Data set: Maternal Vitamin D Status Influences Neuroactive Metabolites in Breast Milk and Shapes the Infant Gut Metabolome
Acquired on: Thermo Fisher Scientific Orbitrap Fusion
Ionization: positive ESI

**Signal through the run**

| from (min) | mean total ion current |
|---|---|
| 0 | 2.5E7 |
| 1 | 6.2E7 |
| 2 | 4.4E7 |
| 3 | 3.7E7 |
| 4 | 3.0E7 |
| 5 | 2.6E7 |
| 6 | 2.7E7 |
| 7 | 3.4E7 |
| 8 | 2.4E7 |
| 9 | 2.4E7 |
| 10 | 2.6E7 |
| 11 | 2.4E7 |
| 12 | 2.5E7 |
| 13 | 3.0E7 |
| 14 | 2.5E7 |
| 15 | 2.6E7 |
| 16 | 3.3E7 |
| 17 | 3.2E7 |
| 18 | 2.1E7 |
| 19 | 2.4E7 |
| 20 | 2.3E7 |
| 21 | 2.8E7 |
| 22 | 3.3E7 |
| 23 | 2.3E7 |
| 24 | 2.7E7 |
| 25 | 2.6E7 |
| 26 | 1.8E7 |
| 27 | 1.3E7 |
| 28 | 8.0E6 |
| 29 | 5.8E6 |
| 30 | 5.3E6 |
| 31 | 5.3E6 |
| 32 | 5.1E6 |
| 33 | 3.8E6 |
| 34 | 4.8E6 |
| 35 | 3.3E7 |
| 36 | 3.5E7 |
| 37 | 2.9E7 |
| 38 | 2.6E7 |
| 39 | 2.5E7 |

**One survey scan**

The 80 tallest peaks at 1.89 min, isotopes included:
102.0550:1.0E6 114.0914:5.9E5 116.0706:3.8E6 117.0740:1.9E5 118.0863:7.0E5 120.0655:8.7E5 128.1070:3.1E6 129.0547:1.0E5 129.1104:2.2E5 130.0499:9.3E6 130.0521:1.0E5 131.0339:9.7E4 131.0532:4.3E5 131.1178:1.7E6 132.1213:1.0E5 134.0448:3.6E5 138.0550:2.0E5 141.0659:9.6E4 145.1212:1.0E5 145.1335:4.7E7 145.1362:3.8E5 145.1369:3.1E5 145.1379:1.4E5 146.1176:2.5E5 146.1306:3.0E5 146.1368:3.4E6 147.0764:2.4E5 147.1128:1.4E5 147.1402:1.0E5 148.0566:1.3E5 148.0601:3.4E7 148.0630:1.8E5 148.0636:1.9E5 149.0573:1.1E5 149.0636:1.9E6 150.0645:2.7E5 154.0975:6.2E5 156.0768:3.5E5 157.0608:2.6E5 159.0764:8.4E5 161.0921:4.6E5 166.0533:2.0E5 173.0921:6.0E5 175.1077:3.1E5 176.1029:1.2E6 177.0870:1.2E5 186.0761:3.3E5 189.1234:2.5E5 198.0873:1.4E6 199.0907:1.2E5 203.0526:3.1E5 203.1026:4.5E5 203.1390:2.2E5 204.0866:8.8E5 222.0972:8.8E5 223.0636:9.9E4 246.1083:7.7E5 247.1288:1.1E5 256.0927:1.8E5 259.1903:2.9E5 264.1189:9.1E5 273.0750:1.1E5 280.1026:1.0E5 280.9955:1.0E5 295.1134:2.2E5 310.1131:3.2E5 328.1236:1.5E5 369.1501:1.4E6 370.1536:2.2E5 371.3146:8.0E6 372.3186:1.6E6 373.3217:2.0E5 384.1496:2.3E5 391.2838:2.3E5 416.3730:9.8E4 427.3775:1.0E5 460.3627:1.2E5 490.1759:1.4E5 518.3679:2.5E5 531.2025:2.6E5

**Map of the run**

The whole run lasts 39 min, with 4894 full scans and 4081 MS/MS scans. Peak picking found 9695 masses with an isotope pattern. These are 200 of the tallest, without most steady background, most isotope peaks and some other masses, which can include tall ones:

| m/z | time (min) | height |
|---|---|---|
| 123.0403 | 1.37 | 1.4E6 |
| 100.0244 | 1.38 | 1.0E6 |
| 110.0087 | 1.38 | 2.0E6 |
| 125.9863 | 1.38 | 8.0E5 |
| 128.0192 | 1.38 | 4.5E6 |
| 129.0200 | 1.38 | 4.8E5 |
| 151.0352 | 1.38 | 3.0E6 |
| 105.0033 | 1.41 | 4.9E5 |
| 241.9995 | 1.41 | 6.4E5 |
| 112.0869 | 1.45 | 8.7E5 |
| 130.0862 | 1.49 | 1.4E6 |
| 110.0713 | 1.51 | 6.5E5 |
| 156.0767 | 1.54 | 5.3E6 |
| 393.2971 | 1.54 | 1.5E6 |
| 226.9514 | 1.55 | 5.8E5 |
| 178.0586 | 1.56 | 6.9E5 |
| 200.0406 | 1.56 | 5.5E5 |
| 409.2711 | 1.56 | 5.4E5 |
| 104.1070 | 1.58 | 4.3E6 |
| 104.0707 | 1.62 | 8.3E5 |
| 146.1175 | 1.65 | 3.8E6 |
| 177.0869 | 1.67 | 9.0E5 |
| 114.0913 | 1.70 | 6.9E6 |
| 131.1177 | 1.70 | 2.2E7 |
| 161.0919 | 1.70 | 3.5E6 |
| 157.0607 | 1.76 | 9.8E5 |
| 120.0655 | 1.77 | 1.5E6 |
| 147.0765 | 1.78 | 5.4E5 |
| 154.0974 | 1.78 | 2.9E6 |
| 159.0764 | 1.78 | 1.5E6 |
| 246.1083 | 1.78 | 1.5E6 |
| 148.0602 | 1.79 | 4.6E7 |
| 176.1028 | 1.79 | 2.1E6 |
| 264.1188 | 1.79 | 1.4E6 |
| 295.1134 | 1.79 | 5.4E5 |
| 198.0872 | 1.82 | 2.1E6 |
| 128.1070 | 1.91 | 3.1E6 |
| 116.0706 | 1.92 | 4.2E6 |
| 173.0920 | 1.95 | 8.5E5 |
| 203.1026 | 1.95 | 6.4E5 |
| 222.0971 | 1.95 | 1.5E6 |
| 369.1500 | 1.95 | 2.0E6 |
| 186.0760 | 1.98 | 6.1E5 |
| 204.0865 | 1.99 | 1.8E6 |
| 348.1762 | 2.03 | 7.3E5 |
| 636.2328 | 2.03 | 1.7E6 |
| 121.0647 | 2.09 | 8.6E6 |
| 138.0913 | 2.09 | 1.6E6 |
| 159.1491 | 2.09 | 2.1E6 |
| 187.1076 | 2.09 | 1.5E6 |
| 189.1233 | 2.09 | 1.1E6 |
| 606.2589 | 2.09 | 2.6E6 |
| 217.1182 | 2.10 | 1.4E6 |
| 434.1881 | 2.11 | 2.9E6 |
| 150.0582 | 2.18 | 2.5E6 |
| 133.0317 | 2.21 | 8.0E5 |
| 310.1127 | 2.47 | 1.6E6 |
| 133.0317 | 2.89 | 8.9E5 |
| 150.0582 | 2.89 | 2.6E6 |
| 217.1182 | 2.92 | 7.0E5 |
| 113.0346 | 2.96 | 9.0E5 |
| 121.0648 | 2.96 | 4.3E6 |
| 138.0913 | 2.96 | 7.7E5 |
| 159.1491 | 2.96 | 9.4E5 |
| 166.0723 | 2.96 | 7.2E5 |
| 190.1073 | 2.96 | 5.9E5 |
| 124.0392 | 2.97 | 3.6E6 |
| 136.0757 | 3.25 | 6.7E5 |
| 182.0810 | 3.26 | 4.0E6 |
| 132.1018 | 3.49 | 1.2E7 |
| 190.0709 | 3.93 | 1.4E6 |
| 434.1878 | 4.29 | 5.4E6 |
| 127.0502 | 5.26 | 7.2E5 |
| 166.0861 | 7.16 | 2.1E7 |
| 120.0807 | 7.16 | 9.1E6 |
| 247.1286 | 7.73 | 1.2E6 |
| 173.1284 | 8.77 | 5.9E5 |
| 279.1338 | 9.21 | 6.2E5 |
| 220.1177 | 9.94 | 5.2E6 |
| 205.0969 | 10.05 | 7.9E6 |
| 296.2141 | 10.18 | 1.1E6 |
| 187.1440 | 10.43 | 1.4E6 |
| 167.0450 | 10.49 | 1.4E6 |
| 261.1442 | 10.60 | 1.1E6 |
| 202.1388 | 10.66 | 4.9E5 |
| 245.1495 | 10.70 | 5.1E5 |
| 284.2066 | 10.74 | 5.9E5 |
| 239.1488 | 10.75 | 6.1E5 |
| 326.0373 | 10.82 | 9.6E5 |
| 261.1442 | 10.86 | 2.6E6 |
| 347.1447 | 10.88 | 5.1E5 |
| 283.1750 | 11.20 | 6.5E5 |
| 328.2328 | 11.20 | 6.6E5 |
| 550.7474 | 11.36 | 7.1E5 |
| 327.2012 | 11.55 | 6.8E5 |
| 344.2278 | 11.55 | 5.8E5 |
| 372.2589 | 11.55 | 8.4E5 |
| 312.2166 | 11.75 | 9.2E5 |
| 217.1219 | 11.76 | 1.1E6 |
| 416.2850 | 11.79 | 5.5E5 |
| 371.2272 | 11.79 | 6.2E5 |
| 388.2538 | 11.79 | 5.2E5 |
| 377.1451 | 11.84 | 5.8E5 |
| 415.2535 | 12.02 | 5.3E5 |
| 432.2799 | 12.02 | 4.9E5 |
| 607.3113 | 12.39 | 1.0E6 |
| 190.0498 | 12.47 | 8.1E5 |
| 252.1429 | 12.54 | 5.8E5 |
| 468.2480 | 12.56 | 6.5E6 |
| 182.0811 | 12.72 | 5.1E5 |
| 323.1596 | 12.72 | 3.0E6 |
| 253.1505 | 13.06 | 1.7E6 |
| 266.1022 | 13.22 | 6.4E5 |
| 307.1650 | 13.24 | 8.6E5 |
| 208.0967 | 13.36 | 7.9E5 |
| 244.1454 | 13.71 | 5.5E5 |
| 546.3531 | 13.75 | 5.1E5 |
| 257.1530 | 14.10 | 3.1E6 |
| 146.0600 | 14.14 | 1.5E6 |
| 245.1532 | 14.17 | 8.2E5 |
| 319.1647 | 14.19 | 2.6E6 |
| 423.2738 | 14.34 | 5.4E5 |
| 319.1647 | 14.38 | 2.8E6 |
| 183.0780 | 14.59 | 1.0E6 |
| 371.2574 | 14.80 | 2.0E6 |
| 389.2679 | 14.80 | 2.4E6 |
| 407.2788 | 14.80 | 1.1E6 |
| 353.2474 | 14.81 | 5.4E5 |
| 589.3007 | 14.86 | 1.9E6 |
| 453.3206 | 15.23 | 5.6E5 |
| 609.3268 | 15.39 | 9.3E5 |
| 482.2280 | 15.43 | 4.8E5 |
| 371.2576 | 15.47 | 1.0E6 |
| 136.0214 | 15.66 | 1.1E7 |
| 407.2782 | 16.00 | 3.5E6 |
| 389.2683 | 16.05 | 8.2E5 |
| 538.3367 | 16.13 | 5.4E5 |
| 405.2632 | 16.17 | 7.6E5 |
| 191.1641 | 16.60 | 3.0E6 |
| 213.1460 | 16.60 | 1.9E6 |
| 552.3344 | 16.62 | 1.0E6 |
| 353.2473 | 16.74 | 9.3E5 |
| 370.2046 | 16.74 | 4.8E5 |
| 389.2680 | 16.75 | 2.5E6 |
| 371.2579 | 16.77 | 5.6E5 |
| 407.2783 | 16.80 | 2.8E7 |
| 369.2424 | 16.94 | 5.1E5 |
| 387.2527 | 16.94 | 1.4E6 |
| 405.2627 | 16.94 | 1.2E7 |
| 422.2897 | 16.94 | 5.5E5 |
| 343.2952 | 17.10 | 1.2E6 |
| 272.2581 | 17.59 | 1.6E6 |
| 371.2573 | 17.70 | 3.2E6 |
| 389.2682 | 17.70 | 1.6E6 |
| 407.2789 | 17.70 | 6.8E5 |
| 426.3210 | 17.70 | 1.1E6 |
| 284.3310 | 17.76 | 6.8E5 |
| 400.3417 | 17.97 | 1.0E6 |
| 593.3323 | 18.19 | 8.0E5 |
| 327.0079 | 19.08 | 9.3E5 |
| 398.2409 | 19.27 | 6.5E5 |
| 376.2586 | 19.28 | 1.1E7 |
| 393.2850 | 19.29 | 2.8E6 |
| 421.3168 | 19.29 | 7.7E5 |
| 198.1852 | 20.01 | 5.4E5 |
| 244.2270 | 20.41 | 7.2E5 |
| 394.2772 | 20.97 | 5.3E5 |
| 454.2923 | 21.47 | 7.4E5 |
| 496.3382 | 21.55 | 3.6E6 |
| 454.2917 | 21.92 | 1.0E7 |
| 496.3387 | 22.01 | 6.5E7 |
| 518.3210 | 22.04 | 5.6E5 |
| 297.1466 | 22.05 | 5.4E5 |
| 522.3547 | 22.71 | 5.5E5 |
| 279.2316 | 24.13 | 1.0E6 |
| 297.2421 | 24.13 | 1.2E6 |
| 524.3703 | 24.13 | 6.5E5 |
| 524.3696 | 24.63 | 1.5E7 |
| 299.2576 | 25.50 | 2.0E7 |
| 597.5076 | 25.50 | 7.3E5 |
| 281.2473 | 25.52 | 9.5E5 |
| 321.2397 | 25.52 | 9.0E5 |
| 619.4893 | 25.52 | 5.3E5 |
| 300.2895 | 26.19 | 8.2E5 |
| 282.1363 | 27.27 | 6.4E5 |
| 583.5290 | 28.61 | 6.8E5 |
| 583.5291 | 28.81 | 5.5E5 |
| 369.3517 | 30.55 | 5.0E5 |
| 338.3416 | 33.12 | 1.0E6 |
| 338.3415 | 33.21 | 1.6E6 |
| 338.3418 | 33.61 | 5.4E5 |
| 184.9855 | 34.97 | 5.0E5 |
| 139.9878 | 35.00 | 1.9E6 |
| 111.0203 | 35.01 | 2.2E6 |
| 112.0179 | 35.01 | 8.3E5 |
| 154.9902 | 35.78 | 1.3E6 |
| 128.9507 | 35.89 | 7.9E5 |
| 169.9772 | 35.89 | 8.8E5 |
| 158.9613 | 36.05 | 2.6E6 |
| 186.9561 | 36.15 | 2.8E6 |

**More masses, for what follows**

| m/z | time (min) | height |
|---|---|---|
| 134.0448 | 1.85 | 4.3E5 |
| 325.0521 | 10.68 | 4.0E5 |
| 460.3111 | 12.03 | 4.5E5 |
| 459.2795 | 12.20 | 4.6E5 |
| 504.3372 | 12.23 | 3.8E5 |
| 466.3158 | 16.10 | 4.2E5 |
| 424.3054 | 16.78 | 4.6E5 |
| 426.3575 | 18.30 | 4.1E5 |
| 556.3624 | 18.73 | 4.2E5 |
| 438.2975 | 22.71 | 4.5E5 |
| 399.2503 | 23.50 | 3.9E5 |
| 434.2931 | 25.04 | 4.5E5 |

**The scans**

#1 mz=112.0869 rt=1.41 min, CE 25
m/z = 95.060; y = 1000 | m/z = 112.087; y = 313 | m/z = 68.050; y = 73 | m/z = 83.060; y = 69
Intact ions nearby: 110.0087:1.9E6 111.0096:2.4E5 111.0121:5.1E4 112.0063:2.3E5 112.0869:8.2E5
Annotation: C5H9N3, seen as [M+H]+; assigned to Histamine, NCCc1c[nH]cn1. Confidence 0.97.
Ranked candidates for C5H9N3 [M+H]+: Histamine, NCCc1c[nH]cn1, p=0.97; not listed, p=0.03
Assigned peaks: 68.050: C4H6N+ (loss of CH4N2); 83.060: C4H7N2+ (loss of CH3N); 95.060: C5H7N2+ (loss of NH3); 112.087: precursor

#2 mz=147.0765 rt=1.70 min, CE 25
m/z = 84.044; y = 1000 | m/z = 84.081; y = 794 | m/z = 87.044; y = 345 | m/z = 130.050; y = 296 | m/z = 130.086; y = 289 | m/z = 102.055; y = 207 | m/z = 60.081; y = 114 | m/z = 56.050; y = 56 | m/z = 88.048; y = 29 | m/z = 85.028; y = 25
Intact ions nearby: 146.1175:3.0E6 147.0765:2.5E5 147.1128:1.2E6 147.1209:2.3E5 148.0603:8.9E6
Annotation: [M+H]+ of C5H10N2O3. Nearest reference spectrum Glutamine, N=C(O)CCC(N)C(=O)O; the fit is partial, so an isomer is as likely.
Assigned peaks: 56.050: C3H6N+ (loss of C2H5NO3); 84.044: C4H6NO+ (loss of CH5NO2); 85.028: C4H5O2+ (loss of CH6N2O); 102.055: C4H8NO2+ (loss of CH3NO); 130.050: C5H8NO3+ (loss of NH3)

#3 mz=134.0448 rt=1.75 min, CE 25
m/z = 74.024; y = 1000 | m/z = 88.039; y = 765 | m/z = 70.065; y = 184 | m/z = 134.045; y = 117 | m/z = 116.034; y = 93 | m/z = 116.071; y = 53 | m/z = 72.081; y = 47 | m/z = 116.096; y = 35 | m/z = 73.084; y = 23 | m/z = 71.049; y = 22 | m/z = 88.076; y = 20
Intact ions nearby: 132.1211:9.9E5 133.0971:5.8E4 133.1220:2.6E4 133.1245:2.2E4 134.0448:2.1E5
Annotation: C4H7NO4, seen as [M+H]+. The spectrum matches Aspartic acid, OC(=O)CC(N)C(=O)O (MSI level 2). Stereochemistry is not determined.
Assigned peaks: 74.024: C2H4NO2+ (loss of C2H4O2); 88.039: C3H6NO2+ (loss of CH2O2); 116.034: C4H6NO3+ (loss of H2O); 134.045: precursor

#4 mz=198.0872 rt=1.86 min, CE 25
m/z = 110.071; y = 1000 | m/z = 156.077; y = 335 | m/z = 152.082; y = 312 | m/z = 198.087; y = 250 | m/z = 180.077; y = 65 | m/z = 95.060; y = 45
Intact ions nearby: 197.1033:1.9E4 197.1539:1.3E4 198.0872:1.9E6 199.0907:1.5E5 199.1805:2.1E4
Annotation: [M+H]+ of N-Acetylhistidine (C8H11N3O3); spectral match. O=C(C)NC(Cc1cnc[nH]1)C(=O)O Stereochemistry is not determined.
Assigned peaks: 95.060: C5H7N2+ (loss of C3H5NO3); 110.071: C5H8N3+ histidine immonium; 152.082: C7H10N3O+ (loss of CH2O2); 156.077: C6H10N3O2+ (loss of C2H2O); 180.077: C8H10N3O2+ (loss of H2O); 198.087: precursor

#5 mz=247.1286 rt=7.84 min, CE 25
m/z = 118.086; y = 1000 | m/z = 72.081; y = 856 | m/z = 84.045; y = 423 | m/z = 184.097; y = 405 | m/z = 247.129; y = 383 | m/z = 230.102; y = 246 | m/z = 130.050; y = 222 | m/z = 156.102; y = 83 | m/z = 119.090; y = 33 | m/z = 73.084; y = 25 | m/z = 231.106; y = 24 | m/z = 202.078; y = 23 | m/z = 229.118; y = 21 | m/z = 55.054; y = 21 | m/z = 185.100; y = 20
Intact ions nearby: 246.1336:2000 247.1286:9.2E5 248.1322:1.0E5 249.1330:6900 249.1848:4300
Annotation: [M+H]+ of C10H18N2O5; best candidate, uncertain: gamma-glutamylvaline, CC(C)C(NC(=O)CCC(N)C(=O)O)C(=O)O. Confidence 0.58. Class: Carboxylic acids and derivatives.
Ranked candidates for C10H18N2O5 [M+H]+: gamma-glutamylvaline, CC(C)C(NC(=O)CCC(N)C(=O)O)C(=O)O, p=0.58; 2-amino-5-[[(1S)-1-carboxybutyl]amino]-5-oxopentanoic acid, CCCC(NC(=O)CCC(N)C(=O)O)C(=O)O, p=0.04; not listed, p=0.38
Assigned peaks: 72.081: C4H10N+ (loss of C6H9NO5); 84.045: C4H6NO+ (loss of C6H13NO4); 118.086: C5H12NO2+ (loss of C5H7NO3); 130.050: C5H8NO3+ (loss of C5H11NO2); 156.102: C8H14NO2+ (loss of C2H5NO3); 184.097: C9H14NO3+ (loss of CH5NO2); 230.102: C10H16NO5+ (loss of NH3); 247.129: precursor

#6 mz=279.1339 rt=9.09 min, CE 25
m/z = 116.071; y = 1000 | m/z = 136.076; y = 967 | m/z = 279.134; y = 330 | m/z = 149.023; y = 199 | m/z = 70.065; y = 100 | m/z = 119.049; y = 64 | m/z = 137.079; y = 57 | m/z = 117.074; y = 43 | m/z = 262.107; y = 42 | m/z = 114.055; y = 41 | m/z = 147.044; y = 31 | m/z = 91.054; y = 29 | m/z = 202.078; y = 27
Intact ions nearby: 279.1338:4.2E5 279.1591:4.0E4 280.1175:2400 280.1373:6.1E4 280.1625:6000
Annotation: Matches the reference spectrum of tyrosyl-proline. Formula C14H18N2O4, ion [M+H]+, structure NC(Cc1ccc(O)cc1)C(=O)N1CCCC1C(=O)O. No standard was run, so an isomer is possible.
Assigned peaks: 70.065: C4H8N+ pyrrolinium (proline/pyrrolidine immonium); 91.054: C7H7+ benzyl/tropylium; 114.055: C5H8NO2+ (piece *N1CCCC1C(=O)O); 116.071: C5H10NO2+ (piece *N1CCCC1C(=O)O); 119.049: C8H7O+ (loss of C6H12N2O3); 136.076: C8H10NO+ tyrosine immonium; 147.044: C9H7O2+ (loss of C5H12N2O2); 149.023: C8H5O3+ (loss of C6H14N2O); 262.107: C14H16NO4+ (loss of NH3); 279.134: precursor

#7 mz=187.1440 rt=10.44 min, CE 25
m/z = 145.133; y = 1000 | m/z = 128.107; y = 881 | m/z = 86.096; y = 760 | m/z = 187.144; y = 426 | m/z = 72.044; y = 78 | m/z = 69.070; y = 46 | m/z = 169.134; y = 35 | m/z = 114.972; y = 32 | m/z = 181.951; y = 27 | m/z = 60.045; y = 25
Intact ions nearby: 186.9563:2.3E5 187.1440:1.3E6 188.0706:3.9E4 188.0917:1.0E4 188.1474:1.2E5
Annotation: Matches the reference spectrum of N-(5-acetamidopentyl)acetamide. Formula C9H18N2O2, ion [M+H]+, structure CC(=O)NCCCCCNC(C)=O.
Assigned peaks: 60.045: C2H6NO+ (loss of C7H13NO); 69.070: C5H9+ (loss of C4H10N2O2); 72.044: C3H6NO+ (loss of C6H13NO); 86.096: C5H12N+ (loss of C4H7NO2); 128.107: C7H14NO+ (piece *CCCCCNC(C)=O); 145.133: C7H17N2O+ (loss of C2H2O); 169.134: C9H17N2O+ (loss of H2O); 187.144: precursor

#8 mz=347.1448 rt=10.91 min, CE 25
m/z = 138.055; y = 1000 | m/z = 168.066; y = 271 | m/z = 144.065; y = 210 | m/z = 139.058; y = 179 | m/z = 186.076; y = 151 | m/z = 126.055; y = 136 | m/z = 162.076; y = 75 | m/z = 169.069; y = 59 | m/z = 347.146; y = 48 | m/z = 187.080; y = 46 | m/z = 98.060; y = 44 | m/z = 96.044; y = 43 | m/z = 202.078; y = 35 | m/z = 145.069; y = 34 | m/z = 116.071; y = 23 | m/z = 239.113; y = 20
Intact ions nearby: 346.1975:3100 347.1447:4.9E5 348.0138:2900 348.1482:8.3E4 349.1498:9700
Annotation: [M+H-H2O]+ of C14H24N2O9; best candidate, uncertain: (NAM)-A, CC(=O)NC1C(O)OC(CO)C(O)C1OC(C)C(=O)NC(C)C(=O)O. Confidence 0.50. Class: Organooxygen compounds.
Ranked candidates for C14H24N2O9 [M+H-H2O]+: (NAM)-A, CC(=O)NC1C(O)OC(CO)C(O)C1OC(C)C(=O)NC(C)C(=O)O, p=0.50; not listed, p=0.50
Assigned peaks: 96.044: C5H6NO+; 98.060: C5H8NO+; 126.055: C6H8NO2+; 138.055: C7H8NO2+; 144.065: C6H10NO3+; 162.076: C6H12NO4+ (loss of C8H11NO4); 168.066: C8H10NO3+ (loss of C6H13NO5); 186.076: C8H12NO4+ (loss of C6H11NO4); 347.146: precursor

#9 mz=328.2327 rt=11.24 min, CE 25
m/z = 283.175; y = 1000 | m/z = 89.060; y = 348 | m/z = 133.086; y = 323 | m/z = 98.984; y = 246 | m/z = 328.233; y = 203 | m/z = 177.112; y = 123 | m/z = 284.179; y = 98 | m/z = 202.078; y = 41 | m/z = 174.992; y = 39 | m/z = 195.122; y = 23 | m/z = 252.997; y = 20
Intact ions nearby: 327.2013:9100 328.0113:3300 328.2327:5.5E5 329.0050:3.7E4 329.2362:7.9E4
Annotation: [M+NH4]+ of C14H30O7; best candidate, uncertain: CCOCCOCCOCCOCCOCCOCCO. Confidence 0.61.
Ranked candidates for C14H30O7 [M+NH4]+: CCOCCOCCOCCOCCOCCOCCO, p=0.61; not listed, p=0.39
Assigned peaks: 89.060: C4H9O2+; 133.086: C6H13O3+; 177.112: C8H17O4+; 283.175: C12H27O7+ (loss of C2H7N); 328.233: precursor

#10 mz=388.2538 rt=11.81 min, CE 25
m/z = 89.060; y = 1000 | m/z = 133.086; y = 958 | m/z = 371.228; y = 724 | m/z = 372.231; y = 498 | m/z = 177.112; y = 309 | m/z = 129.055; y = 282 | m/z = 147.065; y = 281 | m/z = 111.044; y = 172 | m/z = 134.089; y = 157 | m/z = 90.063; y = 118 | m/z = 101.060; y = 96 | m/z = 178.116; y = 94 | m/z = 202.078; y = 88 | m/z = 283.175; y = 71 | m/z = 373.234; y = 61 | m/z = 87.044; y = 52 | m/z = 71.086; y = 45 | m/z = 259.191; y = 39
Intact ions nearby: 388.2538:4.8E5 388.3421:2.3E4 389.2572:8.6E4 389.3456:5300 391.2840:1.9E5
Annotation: Likely Octaethylene glycol, OCCOCCOCCOCCOCCOCCOCCOCCO (C16H34O9, [M+NH4]+). Confidence 0.88.
Ranked candidates for C16H34O9 [M+NH4]+: Octaethylene glycol, OCCOCCOCCOCCOCCOCCOCCOCCO, p=0.88; not listed, p=0.12
Assigned peaks: 71.086: C5H11+; 87.044: C4H7O2+; 89.060: C4H9O2+ (piece *CCOCCO); 101.060: C5H9O2+; 111.044: C6H7O2+; 129.055: C6H9O3+; 133.086: C6H13O3+ (piece *CCOCCOCCO); 147.065: C6H11O4+; 177.112: C8H17O4+ (piece *CCOCCOCCOCCO); 283.175: C12H27O7+ (piece *OCCOCCOCCOCCOCCOCCO); 371.228: C16H35O9+ (loss of NH3)

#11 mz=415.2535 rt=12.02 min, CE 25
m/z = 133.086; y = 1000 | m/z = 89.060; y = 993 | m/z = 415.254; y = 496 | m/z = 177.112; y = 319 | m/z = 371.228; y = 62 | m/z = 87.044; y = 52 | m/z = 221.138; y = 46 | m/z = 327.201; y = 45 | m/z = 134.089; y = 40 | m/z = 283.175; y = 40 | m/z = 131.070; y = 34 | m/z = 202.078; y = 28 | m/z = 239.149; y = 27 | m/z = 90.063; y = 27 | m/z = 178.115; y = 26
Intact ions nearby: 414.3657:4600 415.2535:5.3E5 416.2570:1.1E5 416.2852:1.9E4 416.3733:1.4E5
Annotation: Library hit: Nonaethylene glycol; C18H38O10; [M+H]+; OCCOCCOCCOCCOCCOCCOCCOCCOCCO. Stereochemistry is not determined.
Assigned peaks: 87.044: C4H7O2+; 89.060: C4H9O2+ (piece *CCOCCO); 131.070: C6H11O3+; 133.086: C6H13O3+ (piece *CCOCCOCCO); 177.112: C8H17O4+ (piece *CCOCCOCCOCCO); 221.138: C10H21O5+ (piece *CCOCCOCCOCCOCCO); 239.149: C10H23O6+ (piece *OCCOCCOCCOCCOCCO); 283.175: C12H27O7+ (piece *OCCOCCOCCOCCOCCOCCO); 327.201: C14H31O8+ (piece *OCCOCCOCCOCCOCCOCCOCCO); 371.228: C16H35O9+ (loss of C2H4O); 415.254: precursor

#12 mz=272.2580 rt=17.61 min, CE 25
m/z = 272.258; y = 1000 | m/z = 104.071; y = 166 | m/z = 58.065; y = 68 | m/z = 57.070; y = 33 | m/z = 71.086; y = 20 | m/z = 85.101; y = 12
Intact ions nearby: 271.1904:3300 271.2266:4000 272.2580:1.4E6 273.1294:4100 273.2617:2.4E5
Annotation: [M+H]+ of C16H33NO2; probably 2-(Dodecyldimethylammonio)acetate, CCCCCCCCCCCC[N+](C)(C)CC(=O)[O-] or a near isomer. Confidence 0.82.
Assigned peaks: 57.070: C4H9+; 58.065: C3H8N+; 71.086: C5H11+; 85.101: C6H13+ (loss of C10H21NO2); 104.071: C4H10NO2+ (loss of C12H24); 272.258: precursor

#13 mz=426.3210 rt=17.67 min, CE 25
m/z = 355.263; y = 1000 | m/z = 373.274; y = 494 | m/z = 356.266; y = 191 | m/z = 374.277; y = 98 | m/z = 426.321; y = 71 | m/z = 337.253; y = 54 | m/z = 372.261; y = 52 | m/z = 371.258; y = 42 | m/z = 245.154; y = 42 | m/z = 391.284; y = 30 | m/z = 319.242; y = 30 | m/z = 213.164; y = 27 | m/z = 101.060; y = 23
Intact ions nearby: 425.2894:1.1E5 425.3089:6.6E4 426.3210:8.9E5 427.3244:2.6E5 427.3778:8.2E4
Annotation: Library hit: cholic acid; C24H40O5; [M+NH4]+; CC(CCC(=O)O)C1CCC2C3C(O)CC4CC(O)CCC4(C)C3CC(O)C12C. Stereochemistry is not determined.
Assigned peaks: 213.164: C16H21+; 337.253: C24H33O+; 355.263: C24H35O2+; 373.274: C24H37O3+ (loss of 2 H2O + NH3); 391.284: C24H39O4+ (loss of H2O + NH3); 426.321: precursor

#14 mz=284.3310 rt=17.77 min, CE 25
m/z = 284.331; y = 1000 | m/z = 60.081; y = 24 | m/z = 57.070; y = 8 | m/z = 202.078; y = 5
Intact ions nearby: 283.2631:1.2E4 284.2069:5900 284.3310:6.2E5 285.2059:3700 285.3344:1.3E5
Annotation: [M]+ of C19H42N; probably cetrimonium, CCCCCCCCCCCCCCCC[N+](C)(C)C or a near isomer. Confidence 0.80. Class: Organonitrogen compounds.
Ranked candidates for C19H42N [M]+: cetrimonium, CCCCCCCCCCCCCCCC[N+](C)(C)C, p=0.44; not listed, p=0.56
Assigned peaks: 57.070: C4H9+; 60.081: C3H10N+; 284.331: precursor

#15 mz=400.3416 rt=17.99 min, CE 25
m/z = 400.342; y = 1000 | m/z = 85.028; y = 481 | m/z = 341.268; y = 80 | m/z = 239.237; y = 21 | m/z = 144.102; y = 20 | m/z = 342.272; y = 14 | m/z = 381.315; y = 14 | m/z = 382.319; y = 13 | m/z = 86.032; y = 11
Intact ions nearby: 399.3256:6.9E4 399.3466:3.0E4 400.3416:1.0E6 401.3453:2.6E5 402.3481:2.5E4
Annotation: Fragments are those of a acylcarnitine. Mass fits CAR 16:0, C23H45NO4, as [M+H]+.
Assigned peaks: 85.028: C4H5O2+; 144.102: C7H14NO2+; 239.237: C16H31O+ (loss of C7H15NO3); 341.268: C20H37O4+ (loss of C3H9N); 400.342: precursor

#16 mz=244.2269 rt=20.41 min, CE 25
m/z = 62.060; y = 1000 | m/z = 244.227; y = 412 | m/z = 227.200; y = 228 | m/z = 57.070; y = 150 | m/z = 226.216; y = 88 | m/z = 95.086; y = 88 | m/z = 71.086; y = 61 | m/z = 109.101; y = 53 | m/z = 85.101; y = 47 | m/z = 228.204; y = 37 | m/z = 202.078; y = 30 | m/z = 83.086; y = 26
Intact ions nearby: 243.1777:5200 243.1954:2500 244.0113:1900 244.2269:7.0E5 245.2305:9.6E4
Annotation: Neutral formula C14H29NO2 ([M+H]+); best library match N-lauroylethanolamine, SMILES CCCCCCCCCCCC(=O)NCCO. Chain, branch and double-bond positions are not determined.
Assigned peaks: 57.070: C4H9+ (loss of C10H21NO2); 62.060: C2H8NO+ (loss of C12H22O); 71.086: C5H11+ (loss of C9H19NO2); 95.086: C7H11+; 109.101: C8H13+; 226.216: C14H28NO+ (loss of H2O); 227.200: C14H27O2+ (loss of NH3); 244.227: precursor

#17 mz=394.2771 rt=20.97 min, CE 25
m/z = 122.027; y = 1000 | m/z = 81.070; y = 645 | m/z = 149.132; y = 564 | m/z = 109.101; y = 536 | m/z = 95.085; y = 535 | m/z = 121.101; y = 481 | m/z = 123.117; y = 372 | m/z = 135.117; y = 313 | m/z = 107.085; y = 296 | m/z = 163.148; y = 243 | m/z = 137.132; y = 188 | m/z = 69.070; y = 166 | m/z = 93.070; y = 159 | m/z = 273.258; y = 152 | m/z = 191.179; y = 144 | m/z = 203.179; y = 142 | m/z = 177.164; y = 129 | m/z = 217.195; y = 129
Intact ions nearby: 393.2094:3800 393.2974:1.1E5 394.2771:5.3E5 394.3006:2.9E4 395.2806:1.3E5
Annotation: [M+H]+ of C23H39NO2S; best candidate, uncertain: S-geranylgeranyl-cysteine, CC(C)=CCCC(C)=CCCC(C)=CCCC(C)=CCSCC(N)C(=O)O. Confidence 0.58.
Ranked candidates for C23H39NO2S [M+H]+: S-geranylgeranyl-cysteine, CC(C)=CCCC(C)=CCCC(C)=CCCC(C)=CCSCC(N)C(=O)O, p=0.58; CC(C)=CCCC(C)=CCC(C=C(C)CCC=C(C)C)SCC(N)C(=O)O, p=0.06; CC(C)=CCCC(C)=CCCC(C)=CCCC(C)=CCNC(CS)C(=O)O, p=0.05; CC(C)=CCCC(C)=CCCC(C)=CCCC(C)=CCOC(=O)C(N)CS, p=0.03; not listed, p=0.28
Assigned peaks: 69.070: C5H9+; 81.070: C6H9+; 93.070: C7H9+; 95.085: C7H11+; 107.085: C8H11+; 109.101: C8H13+; 121.101: C9H13+; 122.027: C3H8NO2S+; 123.117: C9H15+; 135.117: C10H15+; 137.132: C10H17+; 149.132: C11H17+; 163.148: C12H19+; 177.164: C13H21+; 191.179: C14H23+; 203.179: C15H23+ (loss of C8H17NO2S); 217.195: C16H25+ (loss of C7H15NO2S); 273.258: C20H33+ (loss of C3H7NO2S)

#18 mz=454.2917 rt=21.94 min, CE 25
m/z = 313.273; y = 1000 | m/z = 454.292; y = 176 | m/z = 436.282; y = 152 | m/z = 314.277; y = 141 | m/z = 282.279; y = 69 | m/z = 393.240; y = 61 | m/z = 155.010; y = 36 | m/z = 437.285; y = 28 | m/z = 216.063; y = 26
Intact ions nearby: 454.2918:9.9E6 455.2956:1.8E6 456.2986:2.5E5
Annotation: LPE 16:0, C21H44NO7P, [M+H]+; lysophosphatidylethanolamine by its class-specific fragments. Branching and the place of the chain on the backbone are not determined.
Assigned peaks: 282.279: C18H36NO+ (loss of C3H9O6P); 313.273: C19H37O3+ (loss of C2H8NO4P); 393.240: C19H38O6P+ (loss of C2H7NO); 436.282: C21H43NO6P+ (loss of H2O); 454.292: precursor

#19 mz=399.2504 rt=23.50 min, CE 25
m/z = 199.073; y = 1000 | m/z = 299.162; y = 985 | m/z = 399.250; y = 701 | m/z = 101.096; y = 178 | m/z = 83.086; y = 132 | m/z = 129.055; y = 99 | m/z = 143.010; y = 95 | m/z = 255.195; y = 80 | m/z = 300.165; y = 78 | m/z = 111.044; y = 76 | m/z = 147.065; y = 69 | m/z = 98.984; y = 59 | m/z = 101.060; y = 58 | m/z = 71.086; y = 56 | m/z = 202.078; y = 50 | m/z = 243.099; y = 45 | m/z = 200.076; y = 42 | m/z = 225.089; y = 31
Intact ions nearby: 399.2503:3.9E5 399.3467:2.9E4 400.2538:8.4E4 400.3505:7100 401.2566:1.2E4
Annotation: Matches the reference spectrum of Tri(butoxyethyl)phosphate. Formula C18H39O7P, ion [M+H]+, structure CCCCOCCOP(=O)(OCCOCCCC)OCCOCCCC.
Assigned peaks: 83.086: C6H11+; 98.984: H4O4P+; 101.096: C6H13O+ (piece *CCOCCCC); 143.010: C2H8O5P+; 199.073: C6H16O5P+; 225.089: C8H18O5P+ (loss of C10H22O2); 243.099: C8H20O6P+ (loss of C10H20O); 299.162: C12H28O6P+ (piece *OP(=O)(OCCOCCCC)OCCOCCCC); 399.250: precursor

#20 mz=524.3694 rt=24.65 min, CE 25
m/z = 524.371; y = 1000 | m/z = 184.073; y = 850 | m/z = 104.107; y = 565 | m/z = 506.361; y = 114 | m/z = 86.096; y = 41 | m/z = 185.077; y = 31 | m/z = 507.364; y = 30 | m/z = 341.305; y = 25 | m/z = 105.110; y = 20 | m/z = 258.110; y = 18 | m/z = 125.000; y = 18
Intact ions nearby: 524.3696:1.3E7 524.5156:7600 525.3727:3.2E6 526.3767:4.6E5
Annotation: lysophosphatidylcholine; LPC 18:0; C26H54NO7P; [M+H]+.
Assigned peaks: 86.096: C5H12N+; 104.107: C5H14NO+; 184.073: C5H15NO4P+; 506.361: C26H53NO6P+ (loss of H2O); 524.371: precursor

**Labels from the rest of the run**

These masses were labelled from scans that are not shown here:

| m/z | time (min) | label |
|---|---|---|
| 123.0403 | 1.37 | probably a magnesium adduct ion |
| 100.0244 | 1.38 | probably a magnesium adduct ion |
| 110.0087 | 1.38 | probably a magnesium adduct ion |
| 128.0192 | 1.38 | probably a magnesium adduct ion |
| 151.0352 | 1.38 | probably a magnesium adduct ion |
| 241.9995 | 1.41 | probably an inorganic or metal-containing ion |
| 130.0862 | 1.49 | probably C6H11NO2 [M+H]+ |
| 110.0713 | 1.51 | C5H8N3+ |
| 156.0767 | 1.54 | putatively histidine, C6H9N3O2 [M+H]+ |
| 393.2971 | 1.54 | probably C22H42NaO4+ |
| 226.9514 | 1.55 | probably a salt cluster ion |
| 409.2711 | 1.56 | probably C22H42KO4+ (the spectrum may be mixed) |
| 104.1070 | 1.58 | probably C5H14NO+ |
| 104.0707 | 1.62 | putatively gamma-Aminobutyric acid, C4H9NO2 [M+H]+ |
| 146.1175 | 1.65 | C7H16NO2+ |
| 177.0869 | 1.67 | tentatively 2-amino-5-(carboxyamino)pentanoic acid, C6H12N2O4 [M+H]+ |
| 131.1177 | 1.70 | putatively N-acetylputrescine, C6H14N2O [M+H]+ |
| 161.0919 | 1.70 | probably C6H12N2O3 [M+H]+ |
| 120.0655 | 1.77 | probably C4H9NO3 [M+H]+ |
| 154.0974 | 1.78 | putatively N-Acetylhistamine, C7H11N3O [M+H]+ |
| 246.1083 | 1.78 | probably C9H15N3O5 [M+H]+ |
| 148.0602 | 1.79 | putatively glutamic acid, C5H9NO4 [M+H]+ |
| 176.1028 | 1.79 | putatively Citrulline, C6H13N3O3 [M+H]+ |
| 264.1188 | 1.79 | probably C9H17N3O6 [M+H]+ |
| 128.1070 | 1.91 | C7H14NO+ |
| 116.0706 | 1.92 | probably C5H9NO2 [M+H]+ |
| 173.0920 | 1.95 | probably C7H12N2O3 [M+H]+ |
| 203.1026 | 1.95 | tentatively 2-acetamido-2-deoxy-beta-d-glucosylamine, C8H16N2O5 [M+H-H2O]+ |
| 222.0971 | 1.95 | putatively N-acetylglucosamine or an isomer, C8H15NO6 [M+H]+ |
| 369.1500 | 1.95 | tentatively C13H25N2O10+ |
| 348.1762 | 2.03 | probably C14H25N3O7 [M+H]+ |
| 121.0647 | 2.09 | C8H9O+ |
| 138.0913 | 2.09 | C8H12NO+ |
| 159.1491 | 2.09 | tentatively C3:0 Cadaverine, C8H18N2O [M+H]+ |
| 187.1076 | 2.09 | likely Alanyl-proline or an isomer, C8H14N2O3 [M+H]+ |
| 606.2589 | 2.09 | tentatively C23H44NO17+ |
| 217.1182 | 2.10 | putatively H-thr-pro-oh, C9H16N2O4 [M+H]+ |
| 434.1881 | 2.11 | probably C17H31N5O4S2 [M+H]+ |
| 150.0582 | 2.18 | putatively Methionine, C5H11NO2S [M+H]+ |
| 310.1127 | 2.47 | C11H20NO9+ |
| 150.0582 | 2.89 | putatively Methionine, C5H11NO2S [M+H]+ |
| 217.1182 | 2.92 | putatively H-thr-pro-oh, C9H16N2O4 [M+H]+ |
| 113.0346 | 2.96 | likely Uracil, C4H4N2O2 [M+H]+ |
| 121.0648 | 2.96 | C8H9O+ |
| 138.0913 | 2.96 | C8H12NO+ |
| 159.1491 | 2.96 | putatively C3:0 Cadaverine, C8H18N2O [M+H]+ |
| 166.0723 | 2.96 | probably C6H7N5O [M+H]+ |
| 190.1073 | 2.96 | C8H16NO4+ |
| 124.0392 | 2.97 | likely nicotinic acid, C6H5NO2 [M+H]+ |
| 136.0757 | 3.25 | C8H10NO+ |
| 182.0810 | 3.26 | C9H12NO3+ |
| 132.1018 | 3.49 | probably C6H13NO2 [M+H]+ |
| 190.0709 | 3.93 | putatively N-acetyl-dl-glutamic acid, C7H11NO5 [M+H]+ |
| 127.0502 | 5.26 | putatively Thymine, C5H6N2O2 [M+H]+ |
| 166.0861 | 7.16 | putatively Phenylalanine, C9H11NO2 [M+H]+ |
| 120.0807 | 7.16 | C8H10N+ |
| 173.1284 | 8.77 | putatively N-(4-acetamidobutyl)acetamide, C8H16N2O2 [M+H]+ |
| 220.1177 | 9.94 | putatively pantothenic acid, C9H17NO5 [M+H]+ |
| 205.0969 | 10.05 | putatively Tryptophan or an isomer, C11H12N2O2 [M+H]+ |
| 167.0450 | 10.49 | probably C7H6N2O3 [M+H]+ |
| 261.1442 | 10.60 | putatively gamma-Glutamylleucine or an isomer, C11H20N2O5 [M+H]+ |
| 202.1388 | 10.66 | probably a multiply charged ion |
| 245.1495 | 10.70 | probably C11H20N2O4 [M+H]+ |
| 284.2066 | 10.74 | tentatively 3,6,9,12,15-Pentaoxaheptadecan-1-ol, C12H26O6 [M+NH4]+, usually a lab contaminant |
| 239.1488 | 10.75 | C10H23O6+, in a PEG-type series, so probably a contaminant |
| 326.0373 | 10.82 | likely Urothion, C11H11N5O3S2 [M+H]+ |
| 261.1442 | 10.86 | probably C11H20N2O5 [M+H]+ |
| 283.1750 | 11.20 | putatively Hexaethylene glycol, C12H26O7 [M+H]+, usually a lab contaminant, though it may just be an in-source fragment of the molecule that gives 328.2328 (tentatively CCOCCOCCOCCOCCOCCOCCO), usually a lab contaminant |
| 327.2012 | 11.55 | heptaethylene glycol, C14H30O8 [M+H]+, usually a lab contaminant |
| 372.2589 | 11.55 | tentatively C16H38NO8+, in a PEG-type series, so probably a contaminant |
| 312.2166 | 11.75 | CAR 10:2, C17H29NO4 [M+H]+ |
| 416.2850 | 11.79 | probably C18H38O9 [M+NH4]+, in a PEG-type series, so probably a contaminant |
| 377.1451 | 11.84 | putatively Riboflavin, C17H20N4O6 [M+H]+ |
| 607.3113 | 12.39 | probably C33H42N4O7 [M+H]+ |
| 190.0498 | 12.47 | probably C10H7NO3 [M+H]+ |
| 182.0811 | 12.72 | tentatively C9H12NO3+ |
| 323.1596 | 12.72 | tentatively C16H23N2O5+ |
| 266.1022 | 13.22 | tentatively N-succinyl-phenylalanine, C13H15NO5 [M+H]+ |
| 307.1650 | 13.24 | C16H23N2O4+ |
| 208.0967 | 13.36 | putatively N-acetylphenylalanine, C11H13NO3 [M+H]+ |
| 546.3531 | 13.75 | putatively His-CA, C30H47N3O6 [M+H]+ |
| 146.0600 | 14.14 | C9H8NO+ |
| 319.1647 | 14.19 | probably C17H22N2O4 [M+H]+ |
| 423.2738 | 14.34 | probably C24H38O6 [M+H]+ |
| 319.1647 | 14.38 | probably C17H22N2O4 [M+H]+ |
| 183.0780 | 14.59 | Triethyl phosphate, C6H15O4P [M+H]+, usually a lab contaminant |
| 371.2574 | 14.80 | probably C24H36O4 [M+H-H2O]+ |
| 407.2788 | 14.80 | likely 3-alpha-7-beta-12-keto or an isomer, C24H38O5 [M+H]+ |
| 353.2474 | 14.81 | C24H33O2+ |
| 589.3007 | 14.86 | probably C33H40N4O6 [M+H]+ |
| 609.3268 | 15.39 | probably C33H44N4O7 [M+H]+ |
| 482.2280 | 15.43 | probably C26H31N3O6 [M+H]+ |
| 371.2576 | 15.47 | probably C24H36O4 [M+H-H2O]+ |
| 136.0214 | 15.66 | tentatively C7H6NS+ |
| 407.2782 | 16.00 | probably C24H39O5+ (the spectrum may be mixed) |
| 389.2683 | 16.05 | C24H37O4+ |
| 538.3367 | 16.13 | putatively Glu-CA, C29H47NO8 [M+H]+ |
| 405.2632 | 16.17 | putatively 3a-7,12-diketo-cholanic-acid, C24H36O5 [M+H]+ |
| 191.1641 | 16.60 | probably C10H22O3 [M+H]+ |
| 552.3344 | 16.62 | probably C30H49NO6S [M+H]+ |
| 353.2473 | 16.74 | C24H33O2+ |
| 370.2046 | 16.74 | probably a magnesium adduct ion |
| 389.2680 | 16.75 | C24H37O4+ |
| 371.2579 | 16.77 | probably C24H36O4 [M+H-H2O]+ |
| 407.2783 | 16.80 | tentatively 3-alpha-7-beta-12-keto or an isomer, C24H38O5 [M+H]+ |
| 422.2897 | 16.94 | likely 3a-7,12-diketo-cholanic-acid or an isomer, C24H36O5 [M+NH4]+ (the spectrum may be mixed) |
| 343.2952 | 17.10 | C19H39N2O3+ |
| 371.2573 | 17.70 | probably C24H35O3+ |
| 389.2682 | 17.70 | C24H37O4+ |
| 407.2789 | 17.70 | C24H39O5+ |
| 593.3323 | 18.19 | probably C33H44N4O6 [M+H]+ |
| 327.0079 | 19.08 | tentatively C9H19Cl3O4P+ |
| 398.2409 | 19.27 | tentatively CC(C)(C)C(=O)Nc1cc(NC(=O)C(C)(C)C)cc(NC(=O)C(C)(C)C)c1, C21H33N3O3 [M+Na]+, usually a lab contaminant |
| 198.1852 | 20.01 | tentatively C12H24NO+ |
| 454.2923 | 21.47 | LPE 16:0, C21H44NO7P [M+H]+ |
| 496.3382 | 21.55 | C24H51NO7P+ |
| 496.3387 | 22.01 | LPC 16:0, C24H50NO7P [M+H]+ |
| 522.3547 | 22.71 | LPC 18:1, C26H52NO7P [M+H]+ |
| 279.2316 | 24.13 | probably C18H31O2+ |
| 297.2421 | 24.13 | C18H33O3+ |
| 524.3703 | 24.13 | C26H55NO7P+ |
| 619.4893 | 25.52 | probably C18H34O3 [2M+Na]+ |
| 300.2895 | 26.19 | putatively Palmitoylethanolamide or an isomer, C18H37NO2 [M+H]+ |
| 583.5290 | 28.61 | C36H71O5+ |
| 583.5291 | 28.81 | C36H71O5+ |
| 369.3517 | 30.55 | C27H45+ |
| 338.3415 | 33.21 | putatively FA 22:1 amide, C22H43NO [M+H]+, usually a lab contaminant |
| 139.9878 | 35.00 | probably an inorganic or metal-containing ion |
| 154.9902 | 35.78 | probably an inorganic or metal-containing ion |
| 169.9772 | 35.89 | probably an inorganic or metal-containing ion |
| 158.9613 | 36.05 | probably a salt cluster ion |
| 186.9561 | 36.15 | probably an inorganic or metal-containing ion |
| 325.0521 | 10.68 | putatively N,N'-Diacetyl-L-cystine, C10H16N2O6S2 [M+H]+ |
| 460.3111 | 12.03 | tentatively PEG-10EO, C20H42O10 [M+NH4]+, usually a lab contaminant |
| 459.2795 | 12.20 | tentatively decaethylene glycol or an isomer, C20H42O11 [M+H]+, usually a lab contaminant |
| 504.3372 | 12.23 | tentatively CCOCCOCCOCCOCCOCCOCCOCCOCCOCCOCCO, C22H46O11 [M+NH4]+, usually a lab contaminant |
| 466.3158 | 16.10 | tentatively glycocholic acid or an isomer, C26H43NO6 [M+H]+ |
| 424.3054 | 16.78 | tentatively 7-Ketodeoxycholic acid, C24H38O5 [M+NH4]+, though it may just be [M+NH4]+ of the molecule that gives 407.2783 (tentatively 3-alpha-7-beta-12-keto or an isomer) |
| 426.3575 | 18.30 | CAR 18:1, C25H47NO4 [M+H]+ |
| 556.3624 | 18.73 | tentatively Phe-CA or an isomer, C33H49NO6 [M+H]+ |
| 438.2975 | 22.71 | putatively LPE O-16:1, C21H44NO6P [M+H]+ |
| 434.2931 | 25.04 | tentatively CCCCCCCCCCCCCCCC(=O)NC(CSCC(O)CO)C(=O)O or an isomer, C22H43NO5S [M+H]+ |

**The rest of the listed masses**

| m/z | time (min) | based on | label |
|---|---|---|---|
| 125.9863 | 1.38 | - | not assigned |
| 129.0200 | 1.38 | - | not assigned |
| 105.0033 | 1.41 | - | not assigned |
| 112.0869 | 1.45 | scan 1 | Histamine, C5H9N3 [M+H]+ |
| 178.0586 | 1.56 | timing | probably [M+Na]+ of the molecule that gives 156.0767 (putatively histidine) |
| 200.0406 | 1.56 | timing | probably [M+2Na-H]+ of the molecule that gives 156.0767 (putatively histidine) |
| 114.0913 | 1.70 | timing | probably [M+H-NH3]+ of the molecule that gives 131.1177 (putatively N-acetylputrescine) |
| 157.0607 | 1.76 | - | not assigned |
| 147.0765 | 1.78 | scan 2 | tentatively Glutamine or an isomer, C5H10N2O3 [M+H]+ |
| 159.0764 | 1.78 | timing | probably [M+H-NH3]+ of the molecule that gives 176.1028 (putatively Citrulline) |
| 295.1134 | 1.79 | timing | probably [2M+H]+ of the molecule that gives 148.0602 (putatively glutamic acid) |
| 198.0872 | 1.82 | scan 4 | putatively N-Acetylhistidine, C8H11N3O3 [M+H]+ |
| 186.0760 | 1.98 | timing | probably [M+H-2H2O]+ of the molecule that gives 222.0971 (putatively N-acetylglucosamine or an isomer) |
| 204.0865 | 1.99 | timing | probably [M+H-H2O]+ of the molecule that gives 222.0971 (putatively N-acetylglucosamine or an isomer) |
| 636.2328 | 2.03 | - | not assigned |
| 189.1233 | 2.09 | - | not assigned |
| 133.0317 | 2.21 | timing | probably [M+H-NH3]+ of the molecule that gives 150.0582 (putatively Methionine) |
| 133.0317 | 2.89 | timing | probably [M+H-NH3]+ of the molecule that gives 150.0582 (putatively Methionine) |
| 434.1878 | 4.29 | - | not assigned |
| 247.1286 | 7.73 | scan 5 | tentatively gamma-glutamylvaline, C10H18N2O5 [M+H]+ |
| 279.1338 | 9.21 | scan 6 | putatively tyrosyl-proline, C14H18N2O4 [M+H]+ |
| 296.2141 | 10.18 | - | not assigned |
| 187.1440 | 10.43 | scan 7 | putatively N-(5-acetamidopentyl)acetamide, C9H18N2O2 [M+H]+ |
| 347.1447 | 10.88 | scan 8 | tentatively (NAM)-A, C14H24N2O9 [M+H-H2O]+ |
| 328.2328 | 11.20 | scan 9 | tentatively CCOCCOCCOCCOCCOCCOCCO, C14H30O7 [M+NH4]+, usually a lab contaminant |
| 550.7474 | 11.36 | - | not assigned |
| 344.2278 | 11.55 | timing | probably [M+NH4]+ of the molecule that gives 327.2012 (heptaethylene glycol), usually a lab contaminant |
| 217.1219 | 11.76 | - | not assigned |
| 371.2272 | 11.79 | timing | probably [M+H]+ of the molecule that gives 388.2538 (likely Octaethylene glycol), usually a lab contaminant |
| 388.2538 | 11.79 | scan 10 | likely Octaethylene glycol, C16H34O9 [M+NH4]+, usually a lab contaminant |
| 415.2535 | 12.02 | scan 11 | putatively Nonaethylene glycol, C18H38O10 [M+H]+, usually a lab contaminant |
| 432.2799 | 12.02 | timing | probably [M+NH4]+ of the molecule that gives 415.2535 (putatively Nonaethylene glycol), usually a lab contaminant |
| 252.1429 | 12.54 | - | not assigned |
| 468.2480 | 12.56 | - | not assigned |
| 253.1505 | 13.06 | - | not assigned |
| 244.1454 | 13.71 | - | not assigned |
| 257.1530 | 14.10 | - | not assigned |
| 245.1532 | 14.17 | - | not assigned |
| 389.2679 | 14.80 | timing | probably [M+H-H2O]+ of the molecule that gives 407.2788 (likely 3-alpha-7-beta-12-keto or an isomer) |
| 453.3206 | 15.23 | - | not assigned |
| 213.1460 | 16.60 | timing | probably [M+Na]+ of the molecule that gives 191.1641 (C10H22O3) |
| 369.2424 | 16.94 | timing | probably [M+H-2H2O]+ of the molecule that gives 422.2897 (likely 3a-7,12-diketo-cholanic-acid or an isomer) |
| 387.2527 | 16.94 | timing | probably [M+H-H2O]+ of the molecule that gives 422.2897 (likely 3a-7,12-diketo-cholanic-acid or an isomer) |
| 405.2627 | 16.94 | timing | probably [M+H]+ of the molecule that gives 422.2897 (likely 3a-7,12-diketo-cholanic-acid or an isomer) |
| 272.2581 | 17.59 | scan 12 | likely 2-(Dodecyldimethylammonio)acetate or an isomer, C16H33NO2 [M+H]+, usually a lab contaminant |
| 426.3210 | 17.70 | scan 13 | putatively cholic acid, C24H40O5 [M+NH4]+ |
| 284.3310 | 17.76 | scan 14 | likely cetrimonium or an isomer, C19H42N [M]+, usually a lab contaminant |
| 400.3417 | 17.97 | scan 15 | CAR 16:0, C23H45NO4 [M+H]+ |
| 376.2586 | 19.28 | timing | probably [M+H]+ of the molecule that gives 398.2409 (C21H33N3O3), usually a lab contaminant |
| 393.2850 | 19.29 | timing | probably [M+NH4]+ of the molecule that gives 398.2409 (C21H33N3O3), usually a lab contaminant |
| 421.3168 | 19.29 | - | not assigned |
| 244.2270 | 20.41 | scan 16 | putatively N-lauroylethanolamine or an isomer, C14H29NO2 [M+H]+ |
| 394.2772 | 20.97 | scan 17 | tentatively S-geranylgeranyl-cysteine, C23H39NO2S [M+H]+ |
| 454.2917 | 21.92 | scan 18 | LPE 16:0, C21H44NO7P [M+H]+ |
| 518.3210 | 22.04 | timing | probably [M+Na]+ of the molecule that gives 496.3387 (LPC 16:0) |
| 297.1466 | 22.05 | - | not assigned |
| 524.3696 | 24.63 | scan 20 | LPC 18:0, C26H54NO7P [M+H]+ |
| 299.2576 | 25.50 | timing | probably [M+H]+ of the molecule that gives 619.4893 (C18H34O3) |
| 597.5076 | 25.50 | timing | probably [2M+H]+ of the molecule that gives 619.4893 (C18H34O3) |
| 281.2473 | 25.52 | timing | probably [M+H-H2O]+ of the molecule that gives 619.4893 (C18H34O3) |
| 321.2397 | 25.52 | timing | probably [M+Na]+ of the molecule that gives 619.4893 (C18H34O3) |
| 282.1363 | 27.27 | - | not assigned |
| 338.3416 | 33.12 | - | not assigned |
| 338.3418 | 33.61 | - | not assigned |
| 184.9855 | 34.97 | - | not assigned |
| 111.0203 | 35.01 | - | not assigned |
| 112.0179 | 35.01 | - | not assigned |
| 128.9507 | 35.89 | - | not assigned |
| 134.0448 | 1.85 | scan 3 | putatively Aspartic acid, C4H7NO4 [M+H]+ |
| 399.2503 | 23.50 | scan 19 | putatively Tri(butoxyethyl)phosphate, C18H39O7P [M+H]+, usually a lab contaminant |

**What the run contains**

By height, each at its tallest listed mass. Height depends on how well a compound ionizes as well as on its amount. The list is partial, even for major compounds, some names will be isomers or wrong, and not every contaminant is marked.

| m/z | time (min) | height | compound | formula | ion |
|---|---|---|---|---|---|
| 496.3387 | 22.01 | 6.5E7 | LPC 16:0 | C24H50NO7P | [M+H]+ |
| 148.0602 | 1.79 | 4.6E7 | putatively glutamic acid | C5H9NO4 | [M+H]+ |
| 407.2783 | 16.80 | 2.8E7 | tentatively 3-alpha-7-beta-12-keto or an isomer | C24H38O5 | [M+H]+ |
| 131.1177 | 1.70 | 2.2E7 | putatively N-acetylputrescine | C6H14N2O | [M+H]+ |
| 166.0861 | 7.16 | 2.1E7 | putatively Phenylalanine | C9H11NO2 | [M+H]+ |
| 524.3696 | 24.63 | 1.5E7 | LPC 18:0 | C26H54NO7P | [M+H]+ |
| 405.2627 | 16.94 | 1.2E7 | likely 3a-7,12-diketo-cholanic-acid or an isomer (the spectrum may be mixed) | C24H36O5 | probably [M+H]+ |
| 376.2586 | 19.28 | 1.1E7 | tentatively CC(C)(C)C(=O)Nc1cc(NC(=O)C(C)(C)C)cc(NC(=O)C(C)(C)C)c1, usually a lab contaminant | C21H33N3O3 | probably [M+H]+ |
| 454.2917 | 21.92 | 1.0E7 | LPE 16:0 | C21H44NO7P | [M+H]+ |
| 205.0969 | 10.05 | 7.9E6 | putatively Tryptophan or an isomer | C11H12N2O2 | [M+H]+ |
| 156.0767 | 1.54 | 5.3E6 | putatively histidine | C6H9N3O2 | [M+H]+ |
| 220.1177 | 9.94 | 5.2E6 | putatively pantothenic acid | C9H17NO5 | [M+H]+ |
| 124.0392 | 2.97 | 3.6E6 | likely nicotinic acid | C6H5NO2 | [M+H]+ |
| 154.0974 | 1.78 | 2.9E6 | putatively N-Acetylhistamine | C7H11N3O | [M+H]+ |
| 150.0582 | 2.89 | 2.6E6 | putatively Methionine | C5H11NO2S | [M+H]+ |
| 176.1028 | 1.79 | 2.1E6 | putatively Citrulline | C6H13N3O3 | [M+H]+ |
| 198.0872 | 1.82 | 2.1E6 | putatively N-Acetylhistidine | C8H11N3O3 | [M+H]+ |
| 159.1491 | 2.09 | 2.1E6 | tentatively C3:0 Cadaverine | C8H18N2O | [M+H]+ |
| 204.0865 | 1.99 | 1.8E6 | putatively N-acetylglucosamine or an isomer | C8H15NO6 | probably [M+H-H2O]+ |
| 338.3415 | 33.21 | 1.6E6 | putatively FA 22:1 amide, usually a lab contaminant | C22H43NO | [M+H]+ |
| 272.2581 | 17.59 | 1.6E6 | likely 2-(Dodecyldimethylammonio)acetate or an isomer, usually a lab contaminant | C16H33NO2 | [M+H]+ |
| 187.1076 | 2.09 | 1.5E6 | likely Alanyl-proline or an isomer | C8H14N2O3 | [M+H]+ |
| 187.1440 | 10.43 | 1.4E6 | putatively N-(5-acetamidopentyl)acetamide | C9H18N2O2 | [M+H]+ |
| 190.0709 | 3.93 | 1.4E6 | putatively N-acetyl-dl-glutamic acid | C7H11NO5 | [M+H]+ |
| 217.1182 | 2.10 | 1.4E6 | putatively H-thr-pro-oh | C9H16N2O4 | [M+H]+ |
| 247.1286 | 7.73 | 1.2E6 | tentatively gamma-glutamylvaline | C10H18N2O5 | [M+H]+ |
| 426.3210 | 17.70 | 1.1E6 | putatively cholic acid | C24H40O5 | [M+NH4]+ |
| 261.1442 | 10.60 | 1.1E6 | putatively gamma-Glutamylleucine or an isomer | C11H20N2O5 | [M+H]+ |
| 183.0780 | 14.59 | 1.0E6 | Triethyl phosphate, usually a lab contaminant | C6H15O4P | [M+H]+ |
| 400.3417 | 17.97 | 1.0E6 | CAR 16:0 | C23H45NO4 | [M+H]+ |
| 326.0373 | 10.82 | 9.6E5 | likely Urothion | C11H11N5O3S2 | [M+H]+ |
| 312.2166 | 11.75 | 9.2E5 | CAR 10:2 | C17H29NO4 | [M+H]+ |
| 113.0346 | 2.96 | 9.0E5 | likely Uracil | C4H4N2O2 | [M+H]+ |
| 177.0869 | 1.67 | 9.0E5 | tentatively 2-amino-5-(carboxyamino)pentanoic acid | C6H12N2O4 | [M+H]+ |
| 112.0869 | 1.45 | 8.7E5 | Histamine | C5H9N3 | [M+H]+ |
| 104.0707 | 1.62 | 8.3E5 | putatively gamma-Aminobutyric acid | C4H9NO2 | [M+H]+ |
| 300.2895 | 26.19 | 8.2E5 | putatively Palmitoylethanolamide or an isomer | C18H37NO2 | [M+H]+ |
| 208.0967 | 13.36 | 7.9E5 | putatively N-acetylphenylalanine | C11H13NO3 | [M+H]+ |
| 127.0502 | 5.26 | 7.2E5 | putatively Thymine | C5H6N2O2 | [M+H]+ |
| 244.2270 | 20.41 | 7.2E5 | putatively N-lauroylethanolamine or an isomer | C14H29NO2 | [M+H]+ |
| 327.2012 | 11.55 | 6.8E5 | heptaethylene glycol, usually a lab contaminant | C14H30O8 | [M+H]+ |
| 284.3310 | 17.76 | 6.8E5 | likely cetrimonium or an isomer, usually a lab contaminant | C19H42N | [M]+ |
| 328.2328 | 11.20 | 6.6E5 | tentatively CCOCCOCCOCCOCCOCCOCCO, usually a lab contaminant | C14H30O7 | [M+NH4]+ |
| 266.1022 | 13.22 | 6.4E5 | tentatively N-succinyl-phenylalanine | C13H15NO5 | [M+H]+ |
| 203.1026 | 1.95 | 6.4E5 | tentatively 2-acetamido-2-deoxy-beta-d-glucosylamine | C8H16N2O5 | [M+H-H2O]+ |
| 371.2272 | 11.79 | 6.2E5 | likely Octaethylene glycol, usually a lab contaminant | C16H34O9 | probably [M+H]+ |
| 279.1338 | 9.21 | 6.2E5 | putatively tyrosyl-proline | C14H18N2O4 | [M+H]+ |
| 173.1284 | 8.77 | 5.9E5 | putatively N-(4-acetamidobutyl)acetamide | C8H16N2O2 | [M+H]+ |
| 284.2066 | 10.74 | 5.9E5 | tentatively 3,6,9,12,15-Pentaoxaheptadecan-1-ol, usually a lab contaminant | C12H26O6 | [M+NH4]+ |
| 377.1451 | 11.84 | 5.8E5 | putatively Riboflavin | C17H20N4O6 | [M+H]+ |
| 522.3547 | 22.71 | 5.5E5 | LPC 18:1 | C26H52NO7P | [M+H]+ |
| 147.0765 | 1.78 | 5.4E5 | tentatively Glutamine or an isomer | C5H10N2O3 | [M+H]+ |
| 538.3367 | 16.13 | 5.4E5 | putatively Glu-CA | C29H47NO8 | [M+H]+ |
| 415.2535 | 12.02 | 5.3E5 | putatively Nonaethylene glycol, usually a lab contaminant | C18H38O10 | [M+H]+ |
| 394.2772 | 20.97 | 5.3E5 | tentatively S-geranylgeranyl-cysteine | C23H39NO2S | [M+H]+ |
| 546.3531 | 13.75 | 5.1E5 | putatively His-CA | C30H47N3O6 | [M+H]+ |
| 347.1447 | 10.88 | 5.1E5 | tentatively (NAM)-A | C14H24N2O9 | [M+H-H2O]+ |
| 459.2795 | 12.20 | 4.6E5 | tentatively decaethylene glycol or an isomer, usually a lab contaminant | C20H42O11 | [M+H]+ |
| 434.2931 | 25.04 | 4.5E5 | tentatively CCCCCCCCCCCCCCCC(=O)NC(CSCC(O)CO)C(=O)O or an isomer | C22H43NO5S | [M+H]+ |
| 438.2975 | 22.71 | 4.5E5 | putatively LPE O-16:1 | C21H44NO6P | [M+H]+ |
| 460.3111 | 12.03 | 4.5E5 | tentatively PEG-10EO, usually a lab contaminant | C20H42O10 | [M+NH4]+ |
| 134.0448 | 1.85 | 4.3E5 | putatively Aspartic acid | C4H7NO4 | [M+H]+ |
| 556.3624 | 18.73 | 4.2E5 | tentatively Phe-CA or an isomer | C33H49NO6 | [M+H]+ |
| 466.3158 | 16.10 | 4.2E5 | tentatively glycocholic acid or an isomer | C26H43NO6 | [M+H]+ |
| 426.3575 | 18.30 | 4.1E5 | CAR 18:1 | C25H47NO4 | [M+H]+ |
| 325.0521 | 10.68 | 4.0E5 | putatively N,N'-Diacetyl-L-cystine | C10H16N2O6S2 | [M+H]+ |
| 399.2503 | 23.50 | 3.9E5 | putatively Tri(butoxyethyl)phosphate, usually a lab contaminant | C18H39O7P | [M+H]+ |
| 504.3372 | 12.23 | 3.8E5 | tentatively CCOCCOCCOCCOCCOCCOCCOCCOCCOCCOCCO, usually a lab contaminant | C22H46O11 | [M+NH4]+ |